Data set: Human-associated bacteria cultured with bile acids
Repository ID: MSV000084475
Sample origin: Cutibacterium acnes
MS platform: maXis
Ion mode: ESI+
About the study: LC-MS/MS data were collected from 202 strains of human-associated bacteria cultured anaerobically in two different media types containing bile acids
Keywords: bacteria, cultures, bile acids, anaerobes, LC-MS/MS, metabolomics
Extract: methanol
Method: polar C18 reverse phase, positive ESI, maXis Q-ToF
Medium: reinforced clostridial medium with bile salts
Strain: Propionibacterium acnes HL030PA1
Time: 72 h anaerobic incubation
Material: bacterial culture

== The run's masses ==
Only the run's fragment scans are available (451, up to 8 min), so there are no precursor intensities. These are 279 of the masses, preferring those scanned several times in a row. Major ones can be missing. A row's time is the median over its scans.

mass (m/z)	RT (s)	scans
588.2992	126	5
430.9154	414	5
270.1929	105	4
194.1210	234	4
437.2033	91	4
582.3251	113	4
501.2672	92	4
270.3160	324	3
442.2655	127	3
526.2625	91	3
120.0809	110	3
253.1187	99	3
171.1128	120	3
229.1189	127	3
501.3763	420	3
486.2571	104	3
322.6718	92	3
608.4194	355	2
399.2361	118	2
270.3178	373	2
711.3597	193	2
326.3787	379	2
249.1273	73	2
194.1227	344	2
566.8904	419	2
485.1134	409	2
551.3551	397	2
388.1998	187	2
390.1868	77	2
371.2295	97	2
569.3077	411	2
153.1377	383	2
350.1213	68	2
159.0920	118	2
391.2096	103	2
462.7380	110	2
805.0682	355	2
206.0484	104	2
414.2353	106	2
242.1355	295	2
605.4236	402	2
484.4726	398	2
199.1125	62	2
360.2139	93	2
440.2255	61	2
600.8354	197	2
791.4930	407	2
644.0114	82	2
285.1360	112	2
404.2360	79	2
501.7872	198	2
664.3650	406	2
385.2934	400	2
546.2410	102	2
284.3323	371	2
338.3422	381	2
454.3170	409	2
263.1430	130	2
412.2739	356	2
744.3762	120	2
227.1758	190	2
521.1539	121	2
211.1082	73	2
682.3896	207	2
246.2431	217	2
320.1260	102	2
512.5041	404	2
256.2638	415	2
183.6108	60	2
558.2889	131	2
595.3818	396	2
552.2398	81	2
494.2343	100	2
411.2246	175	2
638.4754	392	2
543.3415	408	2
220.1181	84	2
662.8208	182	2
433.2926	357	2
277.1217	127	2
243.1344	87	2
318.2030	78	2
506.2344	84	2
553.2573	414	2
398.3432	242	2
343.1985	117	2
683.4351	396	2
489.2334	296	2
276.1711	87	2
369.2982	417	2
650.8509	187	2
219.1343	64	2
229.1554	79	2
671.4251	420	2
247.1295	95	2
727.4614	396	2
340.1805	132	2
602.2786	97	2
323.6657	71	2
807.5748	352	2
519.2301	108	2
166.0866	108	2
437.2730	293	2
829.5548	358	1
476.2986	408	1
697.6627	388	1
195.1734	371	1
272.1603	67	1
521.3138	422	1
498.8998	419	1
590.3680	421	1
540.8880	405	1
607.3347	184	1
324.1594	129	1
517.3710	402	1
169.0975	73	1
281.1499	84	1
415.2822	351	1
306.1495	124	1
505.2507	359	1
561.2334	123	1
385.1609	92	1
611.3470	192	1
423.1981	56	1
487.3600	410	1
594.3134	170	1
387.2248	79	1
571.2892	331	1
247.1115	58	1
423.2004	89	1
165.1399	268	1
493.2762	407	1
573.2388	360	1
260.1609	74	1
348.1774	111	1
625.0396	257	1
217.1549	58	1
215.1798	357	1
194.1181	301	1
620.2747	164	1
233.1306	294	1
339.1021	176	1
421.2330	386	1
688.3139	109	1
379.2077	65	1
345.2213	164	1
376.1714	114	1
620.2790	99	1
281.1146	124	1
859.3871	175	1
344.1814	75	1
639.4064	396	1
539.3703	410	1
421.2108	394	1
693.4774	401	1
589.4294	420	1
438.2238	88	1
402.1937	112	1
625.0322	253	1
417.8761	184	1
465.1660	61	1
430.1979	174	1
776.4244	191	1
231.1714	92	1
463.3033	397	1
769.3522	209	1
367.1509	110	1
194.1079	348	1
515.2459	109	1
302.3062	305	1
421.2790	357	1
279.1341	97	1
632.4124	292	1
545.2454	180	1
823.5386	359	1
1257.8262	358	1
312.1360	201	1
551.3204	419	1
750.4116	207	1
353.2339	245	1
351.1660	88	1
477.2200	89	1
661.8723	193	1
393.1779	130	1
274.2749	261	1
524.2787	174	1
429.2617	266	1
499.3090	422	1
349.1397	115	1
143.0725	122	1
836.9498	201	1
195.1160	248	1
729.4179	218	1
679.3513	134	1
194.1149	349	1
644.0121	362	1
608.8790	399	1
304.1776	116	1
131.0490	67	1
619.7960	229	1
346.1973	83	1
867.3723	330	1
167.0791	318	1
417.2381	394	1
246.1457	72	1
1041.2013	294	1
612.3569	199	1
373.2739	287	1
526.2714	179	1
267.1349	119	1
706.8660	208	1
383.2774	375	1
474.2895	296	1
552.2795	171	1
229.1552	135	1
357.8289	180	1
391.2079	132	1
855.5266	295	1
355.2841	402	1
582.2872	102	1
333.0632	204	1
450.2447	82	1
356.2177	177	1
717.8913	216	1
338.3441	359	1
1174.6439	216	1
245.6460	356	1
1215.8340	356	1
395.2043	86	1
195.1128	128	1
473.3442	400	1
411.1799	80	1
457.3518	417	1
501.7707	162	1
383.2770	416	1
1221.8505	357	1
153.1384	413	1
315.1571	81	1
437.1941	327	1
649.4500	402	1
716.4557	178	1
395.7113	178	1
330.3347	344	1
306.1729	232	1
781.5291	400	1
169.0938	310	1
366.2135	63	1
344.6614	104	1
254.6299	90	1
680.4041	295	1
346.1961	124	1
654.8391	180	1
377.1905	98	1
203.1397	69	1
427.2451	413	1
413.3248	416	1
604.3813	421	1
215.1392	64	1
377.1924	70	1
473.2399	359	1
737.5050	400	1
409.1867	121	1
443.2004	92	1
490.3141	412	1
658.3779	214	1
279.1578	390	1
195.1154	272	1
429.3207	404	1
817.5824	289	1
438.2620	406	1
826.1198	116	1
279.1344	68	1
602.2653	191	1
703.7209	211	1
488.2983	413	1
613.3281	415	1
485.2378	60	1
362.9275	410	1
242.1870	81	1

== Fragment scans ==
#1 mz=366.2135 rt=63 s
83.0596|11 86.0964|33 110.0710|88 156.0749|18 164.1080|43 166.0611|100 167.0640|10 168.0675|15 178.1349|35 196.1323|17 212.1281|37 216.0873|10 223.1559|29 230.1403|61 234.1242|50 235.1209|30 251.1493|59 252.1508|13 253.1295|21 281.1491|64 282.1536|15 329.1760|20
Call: [M+H]+ of C17H27N5O4; a weak lead is CCC(C)C(N)C(=O)NC(Cc1cnc[nH]1)C(=O)N1CCCC1C(=O)O or something close to it.
Fragment ions:
- 83.0596 = C4H7N2+
- 86.0964 = C5H12N+
- 110.0710 = C5H8N3+
- 164.1080 = C10H14NO+
- 166.0611 = C7H8N3O2+
- 196.1323 = C11H18NO2+
- 212.1281 = C11H18NO3+
- 223.1559 = C11H19N4O+
- 230.1403 = C12H16N5+
- 234.1242 = C12H16N3O2+
- 235.1209 = C13H17NO3+•
- 251.1493 = C12H19N4O2+
- 253.1295 = C11H17N4O3+
- 281.1491 = C14H21N2O4+

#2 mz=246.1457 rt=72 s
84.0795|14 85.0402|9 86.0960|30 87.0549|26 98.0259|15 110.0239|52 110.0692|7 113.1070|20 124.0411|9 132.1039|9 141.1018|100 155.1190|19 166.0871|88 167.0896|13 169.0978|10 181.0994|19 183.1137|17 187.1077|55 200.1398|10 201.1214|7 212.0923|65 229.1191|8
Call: [M+H]+ of C10H19N3O4; a weak lead is Asn-Leu, CC(C)CC(NC(=O)C(N)CC(N)=O)C(=O)O or something close to it. Class: Carboxylic acids and derivatives.
Ranked candidates for C10H19N3O4 [M+H]+:
- Asn-Leu, CC(C)CC(NC(=O)C(N)CC(N)=O)C(=O)O (0.40)
- Asparaginyl-Isoleucine, CCC(C)C(NC(=O)C(N)CC(N)=O)C(=O)O (0.05)
- other (0.55)
Fragment ions:
- 85.0402 = C3H5N2O+
- 86.0960 = C5H12N+
- 87.0549 = C3H7N2O+
- 110.0239 = C5H4NO2+
- 113.1070 = C6H13N2+
- 141.1018 = C7H13N2O+
- 166.0871 = C9H12NO2+
- 169.0978 = C8H13N2O2+
- 183.1137 = C9H15N2O2+
- 187.1077 = C8H15N2O3+
- 200.1398 = C9H18N3O2+
- 229.1191 = C10H17N2O4+

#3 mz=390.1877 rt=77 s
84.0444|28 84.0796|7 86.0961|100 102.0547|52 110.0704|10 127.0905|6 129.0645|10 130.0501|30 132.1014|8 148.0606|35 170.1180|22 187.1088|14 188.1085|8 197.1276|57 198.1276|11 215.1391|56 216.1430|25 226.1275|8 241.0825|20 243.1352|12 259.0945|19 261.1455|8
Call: [M+H]+ of C16H27N3O8; a weak lead is Glu-Leu-Glu, CC(C)CC(NC(=O)C(N)CCC(=O)O)C(=O)NC(CCC(=O)O)C(=O)O or something close to it.
Fragment ions:
- 84.0444 = C4H6NO+
- 86.0961 = C5H12N+
- 102.0547 = C4H8NO2+
- 110.0704 = C5H8N3+
- 130.0501 = C5H8NO3+
- 132.1014 = C6H14NO2+
- 148.0606 = C5H10NO4+
- 170.1180 = C9H16NO2+
- 187.1088 = C8H15N2O3+
- 197.1276 = C10H17N2O2+
- 198.1276 = C14H16N+
- 215.1391 = C10H19N2O3+
- 226.1275 = C8H20NO6+
- 241.0825 = C10H13N2O5+
- 243.1352 = C11H19N2O4+
- 259.0945 = C13H13N3O3+•
- 261.1455 = C11H21N2O5+

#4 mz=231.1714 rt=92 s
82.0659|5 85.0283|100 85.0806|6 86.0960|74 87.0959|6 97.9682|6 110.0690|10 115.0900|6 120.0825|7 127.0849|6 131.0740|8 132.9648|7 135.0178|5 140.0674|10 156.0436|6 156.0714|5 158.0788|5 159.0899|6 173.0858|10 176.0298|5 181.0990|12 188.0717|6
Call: [M+H]+ of C11H22N2O3; a weak lead is ValylIsoleucine, CCC(C)C(NC(=O)C(N)C(C)C)C(=O)O or something close to it. Class: Carboxylic acids and derivatives. This scan alone may not settle the call.
Fragment ions:
- 82.0659 = C5H8N+
- 85.0283 = C4H5O2+
- 86.0960 = C5H12N+

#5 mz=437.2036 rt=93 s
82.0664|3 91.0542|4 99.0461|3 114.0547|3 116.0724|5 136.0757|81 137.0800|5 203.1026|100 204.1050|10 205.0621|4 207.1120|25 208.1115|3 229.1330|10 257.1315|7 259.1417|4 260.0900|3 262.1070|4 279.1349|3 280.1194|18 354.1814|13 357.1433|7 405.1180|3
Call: Likely formula C20H28N4O7 ([M+H]+, ion C20H29N4O7+). Class: Polypeptides.
Fragment ions:
- 91.0542 = C7H7+
- 136.0757 = C8H10NO+
- 203.1026 = C8H15N2O4+
- 207.1120 = C11H15N2O2+
- 229.1330 = C14H17N2O+
- 280.1194 = C14H18NO5+
- 357.1433 = C19H21N2O5+

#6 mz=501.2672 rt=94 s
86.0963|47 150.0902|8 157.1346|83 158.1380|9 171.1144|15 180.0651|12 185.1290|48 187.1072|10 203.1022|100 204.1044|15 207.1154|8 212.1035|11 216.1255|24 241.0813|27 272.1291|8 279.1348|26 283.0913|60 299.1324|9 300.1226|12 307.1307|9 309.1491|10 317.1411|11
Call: Likely formula C21H36N6O8 ([M+H]+, ion C21H37N6O8+). Class: Polypeptides.
Ranked candidates for C21H36N6O8 [M+H]+:
- CC(C)CC(NC(=O)C(C)N)C(=O)NC(CC(N)=O)C(=O)N1CCCC1C(=O)NC(CO)C(=O)O (in silico) (0.10)
- other (0.90)
Fragment ions:
- 86.0963 = C5H12N+
- 180.0651 = C9H10NO3+
- 185.1290 = C9H17N2O2+
- 187.1072 = C8H15N2O3+
- 203.1022 = C8H15N2O4+
- 212.1035 = C9H14N3O3+
- 241.0813 = C10H13N2O5+
- 272.1291 = C16H18NO3+
- 279.1348 = C14H19N2O4+
- 283.0913 = C12H15N2O6+
- 317.1411 = C7H21N6O8+

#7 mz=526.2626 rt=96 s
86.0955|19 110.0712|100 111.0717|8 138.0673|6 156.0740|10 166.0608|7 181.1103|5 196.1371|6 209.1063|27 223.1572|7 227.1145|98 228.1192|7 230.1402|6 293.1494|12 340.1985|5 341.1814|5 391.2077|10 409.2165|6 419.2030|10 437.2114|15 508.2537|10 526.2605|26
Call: Likely formula C22H35N7O8 ([M+H]+, ion C22H36N7O8+). Class: Polypeptides.
Ranked candidates for C22H35N7O8 [M+H]+:
- CCC(C)C(NC(=O)CNC(=O)C(N)CCC(=O)O)C(=O)NC(Cc1cnc[nH]1)C(=O)NC(C)C(=O)O (in silico) (0.14)
- CC(C)CC(NC(=O)CNC(=O)C(N)CCC(=O)O)C(=O)NC(Cc1cnc[nH]1)C(=O)NC(C)C(=O)O (0.08)
- other (0.78)
Fragment ions:
- 86.0955 = C5H12N+
- 110.0712 = C5H8N3+
- 166.0608 = C7H8N3O2+
- 209.1063 = C14H13N2+
- 227.1145 = C9H15N4O3+
- 230.1402 = C12H16N5+
- 293.1494 = C15H21N2O4+
- 341.1814 = C15H25N4O5+
- 419.2030 = C19H27N6O5+
- 508.2537 = C22H34N7O7+
- 526.2605 = C22H36N7O8+ (precursor)

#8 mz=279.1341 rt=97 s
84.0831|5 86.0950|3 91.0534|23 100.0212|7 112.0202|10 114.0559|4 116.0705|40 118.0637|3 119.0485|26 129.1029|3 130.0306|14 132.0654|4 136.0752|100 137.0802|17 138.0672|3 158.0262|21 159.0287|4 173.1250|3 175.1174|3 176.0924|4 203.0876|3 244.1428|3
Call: [M+H]+ of C14H18N2O4: tyrosyl-proline, NC(Cc1ccc(O)cc1)C(=O)N1CCCC1C(=O)O, or an isomer much like it. Class: Carboxylic acids and derivatives.
Fragment ions:
- 91.0534 = C7H7+
- 116.0705 = C5H10NO2+
- 119.0485 = C8H7O+
- 136.0752 = C8H10NO+

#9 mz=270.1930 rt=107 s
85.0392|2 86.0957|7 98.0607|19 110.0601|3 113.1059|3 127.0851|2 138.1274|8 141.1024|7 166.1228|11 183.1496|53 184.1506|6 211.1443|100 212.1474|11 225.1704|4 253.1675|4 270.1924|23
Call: Likely formula C12H23N5O2 ([M+H]+, ion C12H24N5O2+). Class: Carboxylic acids and derivatives.
Ranked candidates for C12H23N5O2 [M+H]+:
- cyclo(L-Leu-Arg), CC(C)CC1NC(=O)C(CCCNC(=N)N)NC1=O (0.44)
- CCC(C)C1NC(=O)C(CCCNC(=N)N)NC1=O (in silico) (0.07)
- other (0.49)
Fragment ions:
- 86.0957 = C5H12N+
- 98.0607 = C5H8NO+
- 138.1274 = C9H16N+
- 141.1024 = C7H13N2O+
- 166.1228 = C10H16NO+
- 183.1496 = C10H19N2O+
- 211.1443 = C11H19N2O2+
- 270.1924 = C12H24N5O2+ (precursor)

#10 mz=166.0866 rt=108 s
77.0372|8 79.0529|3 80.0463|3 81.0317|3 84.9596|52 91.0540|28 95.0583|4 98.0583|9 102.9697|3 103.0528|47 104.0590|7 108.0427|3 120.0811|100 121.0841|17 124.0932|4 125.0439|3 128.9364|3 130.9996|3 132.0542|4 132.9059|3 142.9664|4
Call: Likely Phenylalanine, NC(Cc1ccccc1)C(=O)O (C9H11NO2, [M+H]+). This scan alone may not settle the call.
Ranked candidates for C9H11NO2 [M+H]+:
- Phenylalanine, NC(Cc1ccccc1)C(=O)O (0.83)
- other (0.17)
Fragment ions:
- 91.0540 = C7H7+ benzyl/tropylium
- 120.0811 = C8H10N+ phenylalanine immonium

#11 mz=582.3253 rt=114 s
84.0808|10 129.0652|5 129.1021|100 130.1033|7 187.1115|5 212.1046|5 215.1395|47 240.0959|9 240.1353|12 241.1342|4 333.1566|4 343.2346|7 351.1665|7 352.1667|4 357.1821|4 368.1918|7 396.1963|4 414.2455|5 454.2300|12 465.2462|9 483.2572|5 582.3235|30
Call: Likely formula C26H43N7O8 ([M+H]+, ion C26H44N7O8+).
Fragment ions:
- 84.0808 = C5H10N+
- 129.0652 = C5H9N2O2+
- 129.1021 = C6H13N2O+
- 187.1115 = C13H15O+
- 215.1395 = C10H19N2O3+
- 333.1566 = C16H21N4O4+
- 343.2346 = C16H31N4O4+
- 351.1665 = C16H23N4O5+
- 368.1918 = C16H26N5O5+
- 414.2455 = C17H32N7O5+
- 454.2300 = C20H32N5O7+
- 483.2572 = C21H35N6O7+
- 582.3235 = C26H44N7O8+ (precursor)

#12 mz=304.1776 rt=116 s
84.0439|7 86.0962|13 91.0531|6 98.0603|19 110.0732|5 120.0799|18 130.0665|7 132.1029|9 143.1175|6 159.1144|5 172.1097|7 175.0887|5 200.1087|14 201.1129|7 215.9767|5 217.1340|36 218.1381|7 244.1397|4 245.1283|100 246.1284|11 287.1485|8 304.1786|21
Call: [M+H]+ of C15H21N5O2; probably N=C(N)NCCCC1NC(=O)C(Cc2ccccc2)NC1=O or a near isomer.
Fragment ions:
- 84.0439 = C4H6NO+
- 86.0962 = C5H12N+
- 98.0603 = C5H8NO+
- 120.0799 = C8H10N+
- 143.1175 = C7H15N2O+
- 217.1340 = C13H17N2O+
- 245.1283 = C14H17N2O2+
- 287.1485 = C15H19N4O2+
- 304.1786 = C15H22N5O2+ (precursor)

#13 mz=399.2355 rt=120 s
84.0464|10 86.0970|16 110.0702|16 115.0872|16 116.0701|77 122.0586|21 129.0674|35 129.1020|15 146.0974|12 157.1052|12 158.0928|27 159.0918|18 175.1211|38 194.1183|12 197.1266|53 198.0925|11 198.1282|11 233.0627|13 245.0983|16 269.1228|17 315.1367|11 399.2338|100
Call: [M+H]+ of C17H30N6O5; a weak lead is Pyroglutamylisoleucylarginine, CCC(C)C(NC(=O)C1CCC(=O)N1)C(=O)NC(CCCN=C(N)N)C(=O)O or something close to it.
Ranked candidates for C17H30N6O5 [M+H]+:
- Pyroglutamylisoleucylarginine, CCC(C)C(NC(=O)C1CCC(=O)N1)C(=O)NC(CCCN=C(N)N)C(=O)O (0.15)
- CC(C)CC(NC(=O)C1CCC(=O)N1)C(=O)NC(CCCN=C(N)N)C(=O)O (0.13)
- other (0.72)
Fragment ions:
- 86.0970 = C5H12N+
- 115.0872 = C5H11N2O+
- 116.0701 = C5H10NO2+
- 122.0586 = C5H6N4+•
- 129.1020 = C6H13N2O+
- 146.0974 = C10H12N+
- 158.0928 = C6H12N3O2+
- 159.0918 = C10H11N2+
- 194.1183 = C11H16NO2+
- 197.1266 = C8H15N5O+•
- 245.0983 = C7H13N6O4+
- 269.1228 = C11H17N4O4+
- 399.2338 = C17H31N6O5+ (precursor)

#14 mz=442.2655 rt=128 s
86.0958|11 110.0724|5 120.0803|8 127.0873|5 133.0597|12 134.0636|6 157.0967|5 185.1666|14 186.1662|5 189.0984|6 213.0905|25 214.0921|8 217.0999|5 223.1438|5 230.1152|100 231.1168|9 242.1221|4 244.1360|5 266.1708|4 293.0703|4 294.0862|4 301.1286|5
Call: Likely formula C20H35N5O6 ([M+H]+, ion C20H36N5O6+). This scan alone may not settle the call.
Ranked candidates for C20H35N5O6 [M+H]+:
- CCC(C)C(N)C(=O)NC(C(=O)N1CCCC1C(=O)NC(CC(N)=O)C(=O)O)C(C)C (in silico) (0.08)
- CC(C)CC(N)C(=O)NC(C(=O)N1CCCC1C(=O)NC(CC(N)=O)C(=O)O)C(C)C (in silico) (0.04)
- other (0.88)
Fragment ions:
- 86.0958 = C5H12N+
- 120.0803 = C8H10N+
- 127.0873 = C6H11N2O+
- 157.0967 = C7H13N2O2+
- 189.0984 = C6H13N4O3+
- 213.0905 = C14H13O2+
- 217.0999 = C17H13+
- 223.1438 = C12H19N2O2+

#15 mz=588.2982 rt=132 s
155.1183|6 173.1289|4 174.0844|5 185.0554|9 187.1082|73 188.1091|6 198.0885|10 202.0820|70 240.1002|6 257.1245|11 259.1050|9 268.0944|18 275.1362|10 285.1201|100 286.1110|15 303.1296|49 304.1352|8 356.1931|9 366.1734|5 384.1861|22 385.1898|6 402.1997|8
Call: Likely formula C24H41N7O10 ([M+H]+, ion C24H42N7O10+). Class: Carboxylic acids and derivatives.
Fragment ions:
- 155.1183 = C8H15N2O+
- 173.1289 = C8H17N2O2+
- 185.0554 = C7H9N2O4+
- 187.1082 = C8H15N2O3+
- 202.0820 = C7H12N3O4+
- 240.1002 = C11H10N7+
- 285.1201 = C11H17N4O5+
- 366.1734 = C11H24N7O7+

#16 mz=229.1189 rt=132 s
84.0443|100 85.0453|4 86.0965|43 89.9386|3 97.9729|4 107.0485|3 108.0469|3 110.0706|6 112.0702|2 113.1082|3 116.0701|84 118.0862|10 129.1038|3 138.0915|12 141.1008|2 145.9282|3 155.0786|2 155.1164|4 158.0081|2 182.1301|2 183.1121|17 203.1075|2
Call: Likely formula C10H16N2O4 ([M+H]+, ion C10H17N2O4+). Class: Carboxylic acids and derivatives.
Fragment ions:
- 84.0443 = C4H6NO+
- 86.0965 = C5H12N+
- 116.0701 = C5H10NO2+
- 118.0862 = C5H12NO2+
- 138.0915 = C8H12NO+
- 183.1121 = C9H15N2O2+

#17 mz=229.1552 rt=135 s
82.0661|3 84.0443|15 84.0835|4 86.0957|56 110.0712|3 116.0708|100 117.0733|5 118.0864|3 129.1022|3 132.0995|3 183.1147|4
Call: [M+H]+ of C11H20N2O3; a weak lead is H-Ile-Pro-OH, CCC(C)C(N)C(=O)N1CCCC1C(=O)O or something close to it. Class: Carboxylic acids and derivatives.
Ranked candidates for C11H20N2O3 [M+H]+:
- H-Ile-Pro-OH, CCC(C)C(N)C(=O)N1CCCC1C(=O)O (0.18)
- Leucylproline, CC(C)CC(N)C(=O)N1CCCC1C(=O)O (0.14)
- other (0.68)
Fragment ions:
- 84.0443 = C4H6NO+
- 86.0957 = C5H12N+
- 116.0708 = C5H10NO2+

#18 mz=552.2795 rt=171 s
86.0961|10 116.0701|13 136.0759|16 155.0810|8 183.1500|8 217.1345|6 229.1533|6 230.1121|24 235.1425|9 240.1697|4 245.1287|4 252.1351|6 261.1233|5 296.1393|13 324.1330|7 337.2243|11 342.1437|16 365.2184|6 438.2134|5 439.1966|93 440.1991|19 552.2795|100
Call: [M+Na]+ of C27H39N5O6; a weak lead is CCC(C)C(NC(=O)C1CCCN1C(=O)C(Cc1ccccc1)NC(=O)C1CCCN1C(=O)CN)C(=O)O or something close to it.
Ranked candidates for C27H39N5O6 [M+Na]+:
- CCC(C)C(NC(=O)C1CCCN1C(=O)C(Cc1ccccc1)NC(=O)C1CCCN1C(=O)CN)C(=O)O (0.11)
- CC(C)CC(NC(=O)C1CCCN1C(=O)C(Cc1ccccc1)NC(=O)C1CCCN1C(=O)CN)C(=O)O (0.05)
- other (0.84)
Fragment ions:
- 86.0961 = C5H12N+
- 116.0701 = C5H10NO2+
- 136.0759 = C8H10NO+
- 155.0810 = C7H11N2O2+
- 183.1500 = C10H19N2O+
- 217.1345 = C13H17N2O+
- 235.1425 = C11H20N2NaO2+
- 240.1697 = C12H22N3O2+
- 261.1233 = C14H17N2O3+
- 552.2795 = C27H39N5NaO6+ (precursor)

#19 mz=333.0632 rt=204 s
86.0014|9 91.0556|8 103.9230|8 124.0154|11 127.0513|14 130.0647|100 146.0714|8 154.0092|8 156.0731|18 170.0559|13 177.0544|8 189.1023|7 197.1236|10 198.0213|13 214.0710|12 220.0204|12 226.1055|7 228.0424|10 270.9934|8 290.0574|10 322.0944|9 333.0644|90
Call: [M+Na]+ of C12H14N4O4S; probably Sulfadimethoxine, COc1cc(NS(=O)(=O)c2ccc(N)cc2)nc(OC)n1 or a near isomer. This ion alone may not settle the call.
Fragment ions:
- 130.0647 = C9H8N+
- 146.0714 = C8H8N3+
- 170.0559 = C6H8N3O3+
- 177.0544 = C10H9O3+
- 189.1023 = C11H13N2O+
- 198.0213 = C8H8NO3S+
- 214.0710 = C10H11N2NaO2+•
- 220.0204 = C6H5N4NaO4+•
- 290.0574 = C11H13N3NaO3S+
- 333.0644 = C12H14N4NaO4S+ (precursor)

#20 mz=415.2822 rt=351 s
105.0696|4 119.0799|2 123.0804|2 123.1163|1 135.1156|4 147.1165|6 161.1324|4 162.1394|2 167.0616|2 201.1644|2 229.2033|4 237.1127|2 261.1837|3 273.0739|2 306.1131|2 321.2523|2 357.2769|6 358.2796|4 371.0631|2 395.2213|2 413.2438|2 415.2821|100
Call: [M+Na]+ of C24H40O4; a weak lead is ChenoDeoxyCholic acid, CC(CCC(=O)O)C1CCC2C3C(O)CC4CC(O)CCC4(C)C3CCC12C or something close to it.

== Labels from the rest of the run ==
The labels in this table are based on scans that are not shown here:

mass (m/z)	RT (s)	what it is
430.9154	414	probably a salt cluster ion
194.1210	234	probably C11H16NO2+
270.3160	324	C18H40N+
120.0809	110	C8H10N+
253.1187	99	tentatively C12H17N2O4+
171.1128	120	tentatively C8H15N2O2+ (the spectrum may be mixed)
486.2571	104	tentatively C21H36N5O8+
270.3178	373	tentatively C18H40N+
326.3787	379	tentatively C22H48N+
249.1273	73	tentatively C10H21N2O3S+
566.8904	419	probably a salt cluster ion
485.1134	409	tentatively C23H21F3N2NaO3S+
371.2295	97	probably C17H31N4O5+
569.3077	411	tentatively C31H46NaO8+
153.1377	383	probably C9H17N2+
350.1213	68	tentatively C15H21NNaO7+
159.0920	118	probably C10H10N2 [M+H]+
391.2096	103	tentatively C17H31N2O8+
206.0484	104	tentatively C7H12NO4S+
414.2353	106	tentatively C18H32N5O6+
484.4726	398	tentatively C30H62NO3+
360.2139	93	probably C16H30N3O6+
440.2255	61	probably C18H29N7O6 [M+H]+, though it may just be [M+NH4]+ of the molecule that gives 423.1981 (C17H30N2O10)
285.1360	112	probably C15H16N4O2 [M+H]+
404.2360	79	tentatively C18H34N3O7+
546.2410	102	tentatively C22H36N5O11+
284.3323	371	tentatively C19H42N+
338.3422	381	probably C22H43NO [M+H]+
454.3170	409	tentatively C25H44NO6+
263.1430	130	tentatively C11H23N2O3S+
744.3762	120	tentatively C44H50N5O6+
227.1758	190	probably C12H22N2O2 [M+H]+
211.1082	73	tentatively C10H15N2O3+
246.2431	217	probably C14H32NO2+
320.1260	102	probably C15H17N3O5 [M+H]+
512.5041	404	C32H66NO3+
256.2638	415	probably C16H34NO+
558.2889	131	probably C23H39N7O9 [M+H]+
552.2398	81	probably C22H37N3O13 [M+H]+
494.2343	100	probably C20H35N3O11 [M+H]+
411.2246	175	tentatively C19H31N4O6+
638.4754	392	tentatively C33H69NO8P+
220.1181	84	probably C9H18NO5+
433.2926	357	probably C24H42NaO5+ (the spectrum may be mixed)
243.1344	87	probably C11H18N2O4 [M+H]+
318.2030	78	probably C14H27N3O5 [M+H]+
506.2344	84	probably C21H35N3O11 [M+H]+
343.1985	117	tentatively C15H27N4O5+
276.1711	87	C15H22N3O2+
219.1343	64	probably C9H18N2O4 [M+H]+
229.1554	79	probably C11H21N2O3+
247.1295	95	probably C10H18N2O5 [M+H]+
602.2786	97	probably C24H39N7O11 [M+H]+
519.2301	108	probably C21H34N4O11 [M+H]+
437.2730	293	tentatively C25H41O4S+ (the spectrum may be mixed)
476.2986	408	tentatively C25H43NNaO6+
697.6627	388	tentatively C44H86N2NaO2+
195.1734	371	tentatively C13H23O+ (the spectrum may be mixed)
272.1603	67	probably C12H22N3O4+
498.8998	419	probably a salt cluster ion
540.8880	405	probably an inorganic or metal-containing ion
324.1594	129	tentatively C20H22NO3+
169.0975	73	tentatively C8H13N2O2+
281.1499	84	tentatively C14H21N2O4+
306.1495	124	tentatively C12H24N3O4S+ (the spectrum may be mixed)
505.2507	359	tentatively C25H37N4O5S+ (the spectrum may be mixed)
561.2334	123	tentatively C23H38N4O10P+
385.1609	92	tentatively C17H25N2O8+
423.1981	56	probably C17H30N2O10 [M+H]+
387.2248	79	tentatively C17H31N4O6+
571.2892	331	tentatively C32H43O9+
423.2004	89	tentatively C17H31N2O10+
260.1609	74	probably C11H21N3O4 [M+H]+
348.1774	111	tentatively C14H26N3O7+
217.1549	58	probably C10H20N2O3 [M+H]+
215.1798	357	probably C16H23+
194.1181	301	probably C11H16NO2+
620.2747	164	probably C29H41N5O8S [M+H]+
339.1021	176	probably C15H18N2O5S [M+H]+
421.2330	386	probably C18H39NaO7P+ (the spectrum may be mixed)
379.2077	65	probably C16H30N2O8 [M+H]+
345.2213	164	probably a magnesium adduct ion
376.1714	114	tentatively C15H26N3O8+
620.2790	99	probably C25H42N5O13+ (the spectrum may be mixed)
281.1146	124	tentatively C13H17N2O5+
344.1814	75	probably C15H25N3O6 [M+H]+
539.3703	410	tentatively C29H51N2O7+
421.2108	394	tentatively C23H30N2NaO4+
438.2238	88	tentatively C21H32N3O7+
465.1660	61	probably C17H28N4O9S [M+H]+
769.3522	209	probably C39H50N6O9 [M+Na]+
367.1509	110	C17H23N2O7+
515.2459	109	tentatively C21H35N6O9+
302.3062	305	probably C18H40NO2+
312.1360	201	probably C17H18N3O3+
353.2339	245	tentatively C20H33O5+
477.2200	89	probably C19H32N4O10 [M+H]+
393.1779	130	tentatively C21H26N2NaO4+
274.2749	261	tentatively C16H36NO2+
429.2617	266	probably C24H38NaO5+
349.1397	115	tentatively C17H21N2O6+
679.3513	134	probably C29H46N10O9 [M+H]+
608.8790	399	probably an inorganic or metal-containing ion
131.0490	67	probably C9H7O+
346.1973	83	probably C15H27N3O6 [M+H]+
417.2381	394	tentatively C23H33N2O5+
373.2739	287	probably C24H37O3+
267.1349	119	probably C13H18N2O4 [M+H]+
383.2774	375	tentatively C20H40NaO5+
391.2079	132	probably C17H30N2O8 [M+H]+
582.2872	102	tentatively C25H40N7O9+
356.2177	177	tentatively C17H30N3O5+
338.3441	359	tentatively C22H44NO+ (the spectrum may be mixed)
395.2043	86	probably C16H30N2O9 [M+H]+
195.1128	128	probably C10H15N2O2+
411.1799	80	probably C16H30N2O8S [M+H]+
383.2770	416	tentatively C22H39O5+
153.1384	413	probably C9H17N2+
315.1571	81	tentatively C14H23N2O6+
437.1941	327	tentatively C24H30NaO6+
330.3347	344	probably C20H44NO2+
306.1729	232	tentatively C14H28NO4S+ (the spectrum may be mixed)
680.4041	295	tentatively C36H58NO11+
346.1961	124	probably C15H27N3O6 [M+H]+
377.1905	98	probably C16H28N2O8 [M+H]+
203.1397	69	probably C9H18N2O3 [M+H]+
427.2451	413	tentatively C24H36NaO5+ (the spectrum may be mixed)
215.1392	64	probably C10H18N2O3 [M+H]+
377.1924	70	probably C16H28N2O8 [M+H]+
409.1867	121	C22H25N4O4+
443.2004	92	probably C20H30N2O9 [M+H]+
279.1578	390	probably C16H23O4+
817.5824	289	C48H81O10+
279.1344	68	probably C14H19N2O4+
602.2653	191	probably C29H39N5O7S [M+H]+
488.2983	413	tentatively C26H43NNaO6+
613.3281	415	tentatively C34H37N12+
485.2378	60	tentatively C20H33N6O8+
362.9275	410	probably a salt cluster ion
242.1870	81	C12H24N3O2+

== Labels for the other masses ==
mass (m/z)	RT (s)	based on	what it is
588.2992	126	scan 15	probably C24H41N7O10 [M+H]+
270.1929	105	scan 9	probably C12H23N5O2 [M+H]+
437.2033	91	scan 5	probably C20H28N4O7 [M+H]+
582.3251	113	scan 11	probably C26H43N7O8 [M+H]+
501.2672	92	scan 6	probably C21H36N6O8 [M+H]+
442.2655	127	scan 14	probably C20H35N5O6 [M+H]+
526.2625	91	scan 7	probably C22H35N7O8 [M+H]+
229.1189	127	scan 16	probably C10H16N2O4 [M+H]+
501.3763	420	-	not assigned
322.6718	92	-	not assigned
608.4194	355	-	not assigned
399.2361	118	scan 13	tentatively Pyroglutamylisoleucylarginine or an isomer, C17H30N6O5 [M+H]+
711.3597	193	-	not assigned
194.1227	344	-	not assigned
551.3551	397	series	likely a PEG-type polymer or detergent, in a series 44.026 Da apart in neutral mass
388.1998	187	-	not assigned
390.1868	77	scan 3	tentatively Glu-Leu-Glu or an isomer, C16H27N3O8 [M+H]+
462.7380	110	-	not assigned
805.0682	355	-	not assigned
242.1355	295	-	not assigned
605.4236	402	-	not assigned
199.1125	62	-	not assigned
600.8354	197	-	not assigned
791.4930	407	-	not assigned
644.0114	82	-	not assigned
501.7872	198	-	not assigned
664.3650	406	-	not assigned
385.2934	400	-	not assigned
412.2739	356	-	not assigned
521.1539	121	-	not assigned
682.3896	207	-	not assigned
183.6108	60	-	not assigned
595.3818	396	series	likely a PEG-type polymer or detergent, in a series 44.026 Da apart in neutral mass
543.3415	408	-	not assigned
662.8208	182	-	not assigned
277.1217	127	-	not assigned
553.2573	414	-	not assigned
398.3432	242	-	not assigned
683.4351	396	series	likely a PEG-type polymer or detergent, in a series 44.026 Da apart in neutral mass
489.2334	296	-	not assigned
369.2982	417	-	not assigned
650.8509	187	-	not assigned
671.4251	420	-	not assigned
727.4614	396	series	likely a PEG-type polymer or detergent, in a series 44.026 Da apart in neutral mass
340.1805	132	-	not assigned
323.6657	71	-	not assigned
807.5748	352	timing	probably [2M+Na]+ of the molecule that gives 415.2822 (tentatively ChenoDeoxyCholic acid or an isomer)
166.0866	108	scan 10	likely Phenylalanine, C9H11NO2 [M+H]+
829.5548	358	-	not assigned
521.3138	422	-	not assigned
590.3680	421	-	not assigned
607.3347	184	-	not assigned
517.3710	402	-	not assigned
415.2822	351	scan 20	tentatively ChenoDeoxyCholic acid or an isomer, C24H40O4 [M+Na]+
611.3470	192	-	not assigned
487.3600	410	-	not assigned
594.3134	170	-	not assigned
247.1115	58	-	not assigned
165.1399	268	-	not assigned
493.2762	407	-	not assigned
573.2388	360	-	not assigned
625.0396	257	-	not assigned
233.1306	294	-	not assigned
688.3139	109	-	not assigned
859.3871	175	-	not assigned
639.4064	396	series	likely a PEG-type polymer or detergent, in a series 44.026 Da apart in neutral mass
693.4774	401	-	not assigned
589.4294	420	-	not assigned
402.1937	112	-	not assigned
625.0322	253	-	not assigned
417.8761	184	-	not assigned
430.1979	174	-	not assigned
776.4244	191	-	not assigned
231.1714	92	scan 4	tentatively ValylIsoleucine or an isomer, C11H22N2O3 [M+H]+
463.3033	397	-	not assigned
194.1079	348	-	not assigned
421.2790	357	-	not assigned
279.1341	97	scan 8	tyrosyl-proline or an isomer, C14H18N2O4 [M+H]+
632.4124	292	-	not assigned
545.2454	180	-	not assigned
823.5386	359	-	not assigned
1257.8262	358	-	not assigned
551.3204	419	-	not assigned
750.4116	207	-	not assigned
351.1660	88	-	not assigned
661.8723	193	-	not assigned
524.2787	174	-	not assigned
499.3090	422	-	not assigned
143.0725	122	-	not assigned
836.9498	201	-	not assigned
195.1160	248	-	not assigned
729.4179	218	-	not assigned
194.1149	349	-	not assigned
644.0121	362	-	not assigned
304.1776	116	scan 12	likely N=C(N)NCCCC1NC(=O)C(Cc2ccccc2)NC1=O or an isomer, C15H21N5O2 [M+H]+
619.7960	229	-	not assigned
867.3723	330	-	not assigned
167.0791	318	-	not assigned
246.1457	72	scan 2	tentatively Asn-Leu or an isomer, C10H19N3O4 [M+H]+
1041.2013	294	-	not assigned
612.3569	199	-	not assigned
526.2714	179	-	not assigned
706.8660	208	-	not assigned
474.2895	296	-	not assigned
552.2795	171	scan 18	tentatively CCC(C)C(NC(=O)C1CCCN1C(=O)C(Cc1ccccc1)NC(=O)C1CCCN1C(=O)CN)C(=O)O or an isomer, C27H39N5O6 [M+Na]+
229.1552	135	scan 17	tentatively H-Ile-Pro-OH or an isomer, C11H20N2O3 [M+H]+
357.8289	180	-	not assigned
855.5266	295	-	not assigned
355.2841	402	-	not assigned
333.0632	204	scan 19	likely Sulfadimethoxine or an isomer, C12H14N4O4S [M+Na]+, often an added standard
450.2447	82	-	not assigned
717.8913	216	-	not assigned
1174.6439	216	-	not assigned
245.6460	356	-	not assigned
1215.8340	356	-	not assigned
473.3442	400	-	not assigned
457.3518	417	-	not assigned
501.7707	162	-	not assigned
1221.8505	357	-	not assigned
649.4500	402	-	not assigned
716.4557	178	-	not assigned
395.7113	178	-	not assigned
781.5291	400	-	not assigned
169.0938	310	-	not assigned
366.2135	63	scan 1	tentatively CCC(C)C(N)C(=O)NC(Cc1cnc[nH]1)C(=O)N1CCCC1C(=O)O or an isomer, C17H27N5O4 [M+H]+
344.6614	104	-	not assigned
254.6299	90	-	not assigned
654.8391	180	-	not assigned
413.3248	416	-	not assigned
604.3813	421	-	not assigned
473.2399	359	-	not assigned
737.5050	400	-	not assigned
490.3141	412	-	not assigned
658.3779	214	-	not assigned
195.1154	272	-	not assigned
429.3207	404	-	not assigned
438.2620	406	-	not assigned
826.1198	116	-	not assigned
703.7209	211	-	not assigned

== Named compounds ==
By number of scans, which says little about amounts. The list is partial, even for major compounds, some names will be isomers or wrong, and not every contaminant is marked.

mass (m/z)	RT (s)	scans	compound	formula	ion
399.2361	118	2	tentatively Pyroglutamylisoleucylarginine or an isomer	C17H30N6O5	[M+H]+
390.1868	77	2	tentatively Glu-Leu-Glu or an isomer	C16H27N3O8	[M+H]+
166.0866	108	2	likely Phenylalanine	C9H11NO2	[M+H]+
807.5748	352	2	tentatively ChenoDeoxyCholic acid or an isomer	C24H40O4	probably [2M+Na]+
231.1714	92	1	tentatively ValylIsoleucine or an isomer	C11H22N2O3	[M+H]+
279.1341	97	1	tyrosyl-proline or an isomer	C14H18N2O4	[M+H]+
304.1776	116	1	likely N=C(N)NCCCC1NC(=O)C(Cc2ccccc2)NC1=O or an isomer	C15H21N5O2	[M+H]+
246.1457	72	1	tentatively Asn-Leu or an isomer	C10H19N3O4	[M+H]+
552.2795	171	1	tentatively CCC(C)C(NC(=O)C1CCCN1C(=O)C(Cc1ccccc1)NC(=O)C1CCCN1C(=O)CN)C(=O)O or an isomer	C27H39N5O6	[M+Na]+
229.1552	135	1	tentatively H-Ile-Pro-OH or an isomer	C11H20N2O3	[M+H]+
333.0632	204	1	likely Sulfadimethoxine or an isomer, often an added standard	C12H14N4O4S	[M+Na]+
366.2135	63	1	tentatively CCC(C)C(N)C(=O)NC(Cc1cnc[nH]1)C(=O)N1CCCC1C(=O)O or an isomer	C17H27N5O4	[M+H]+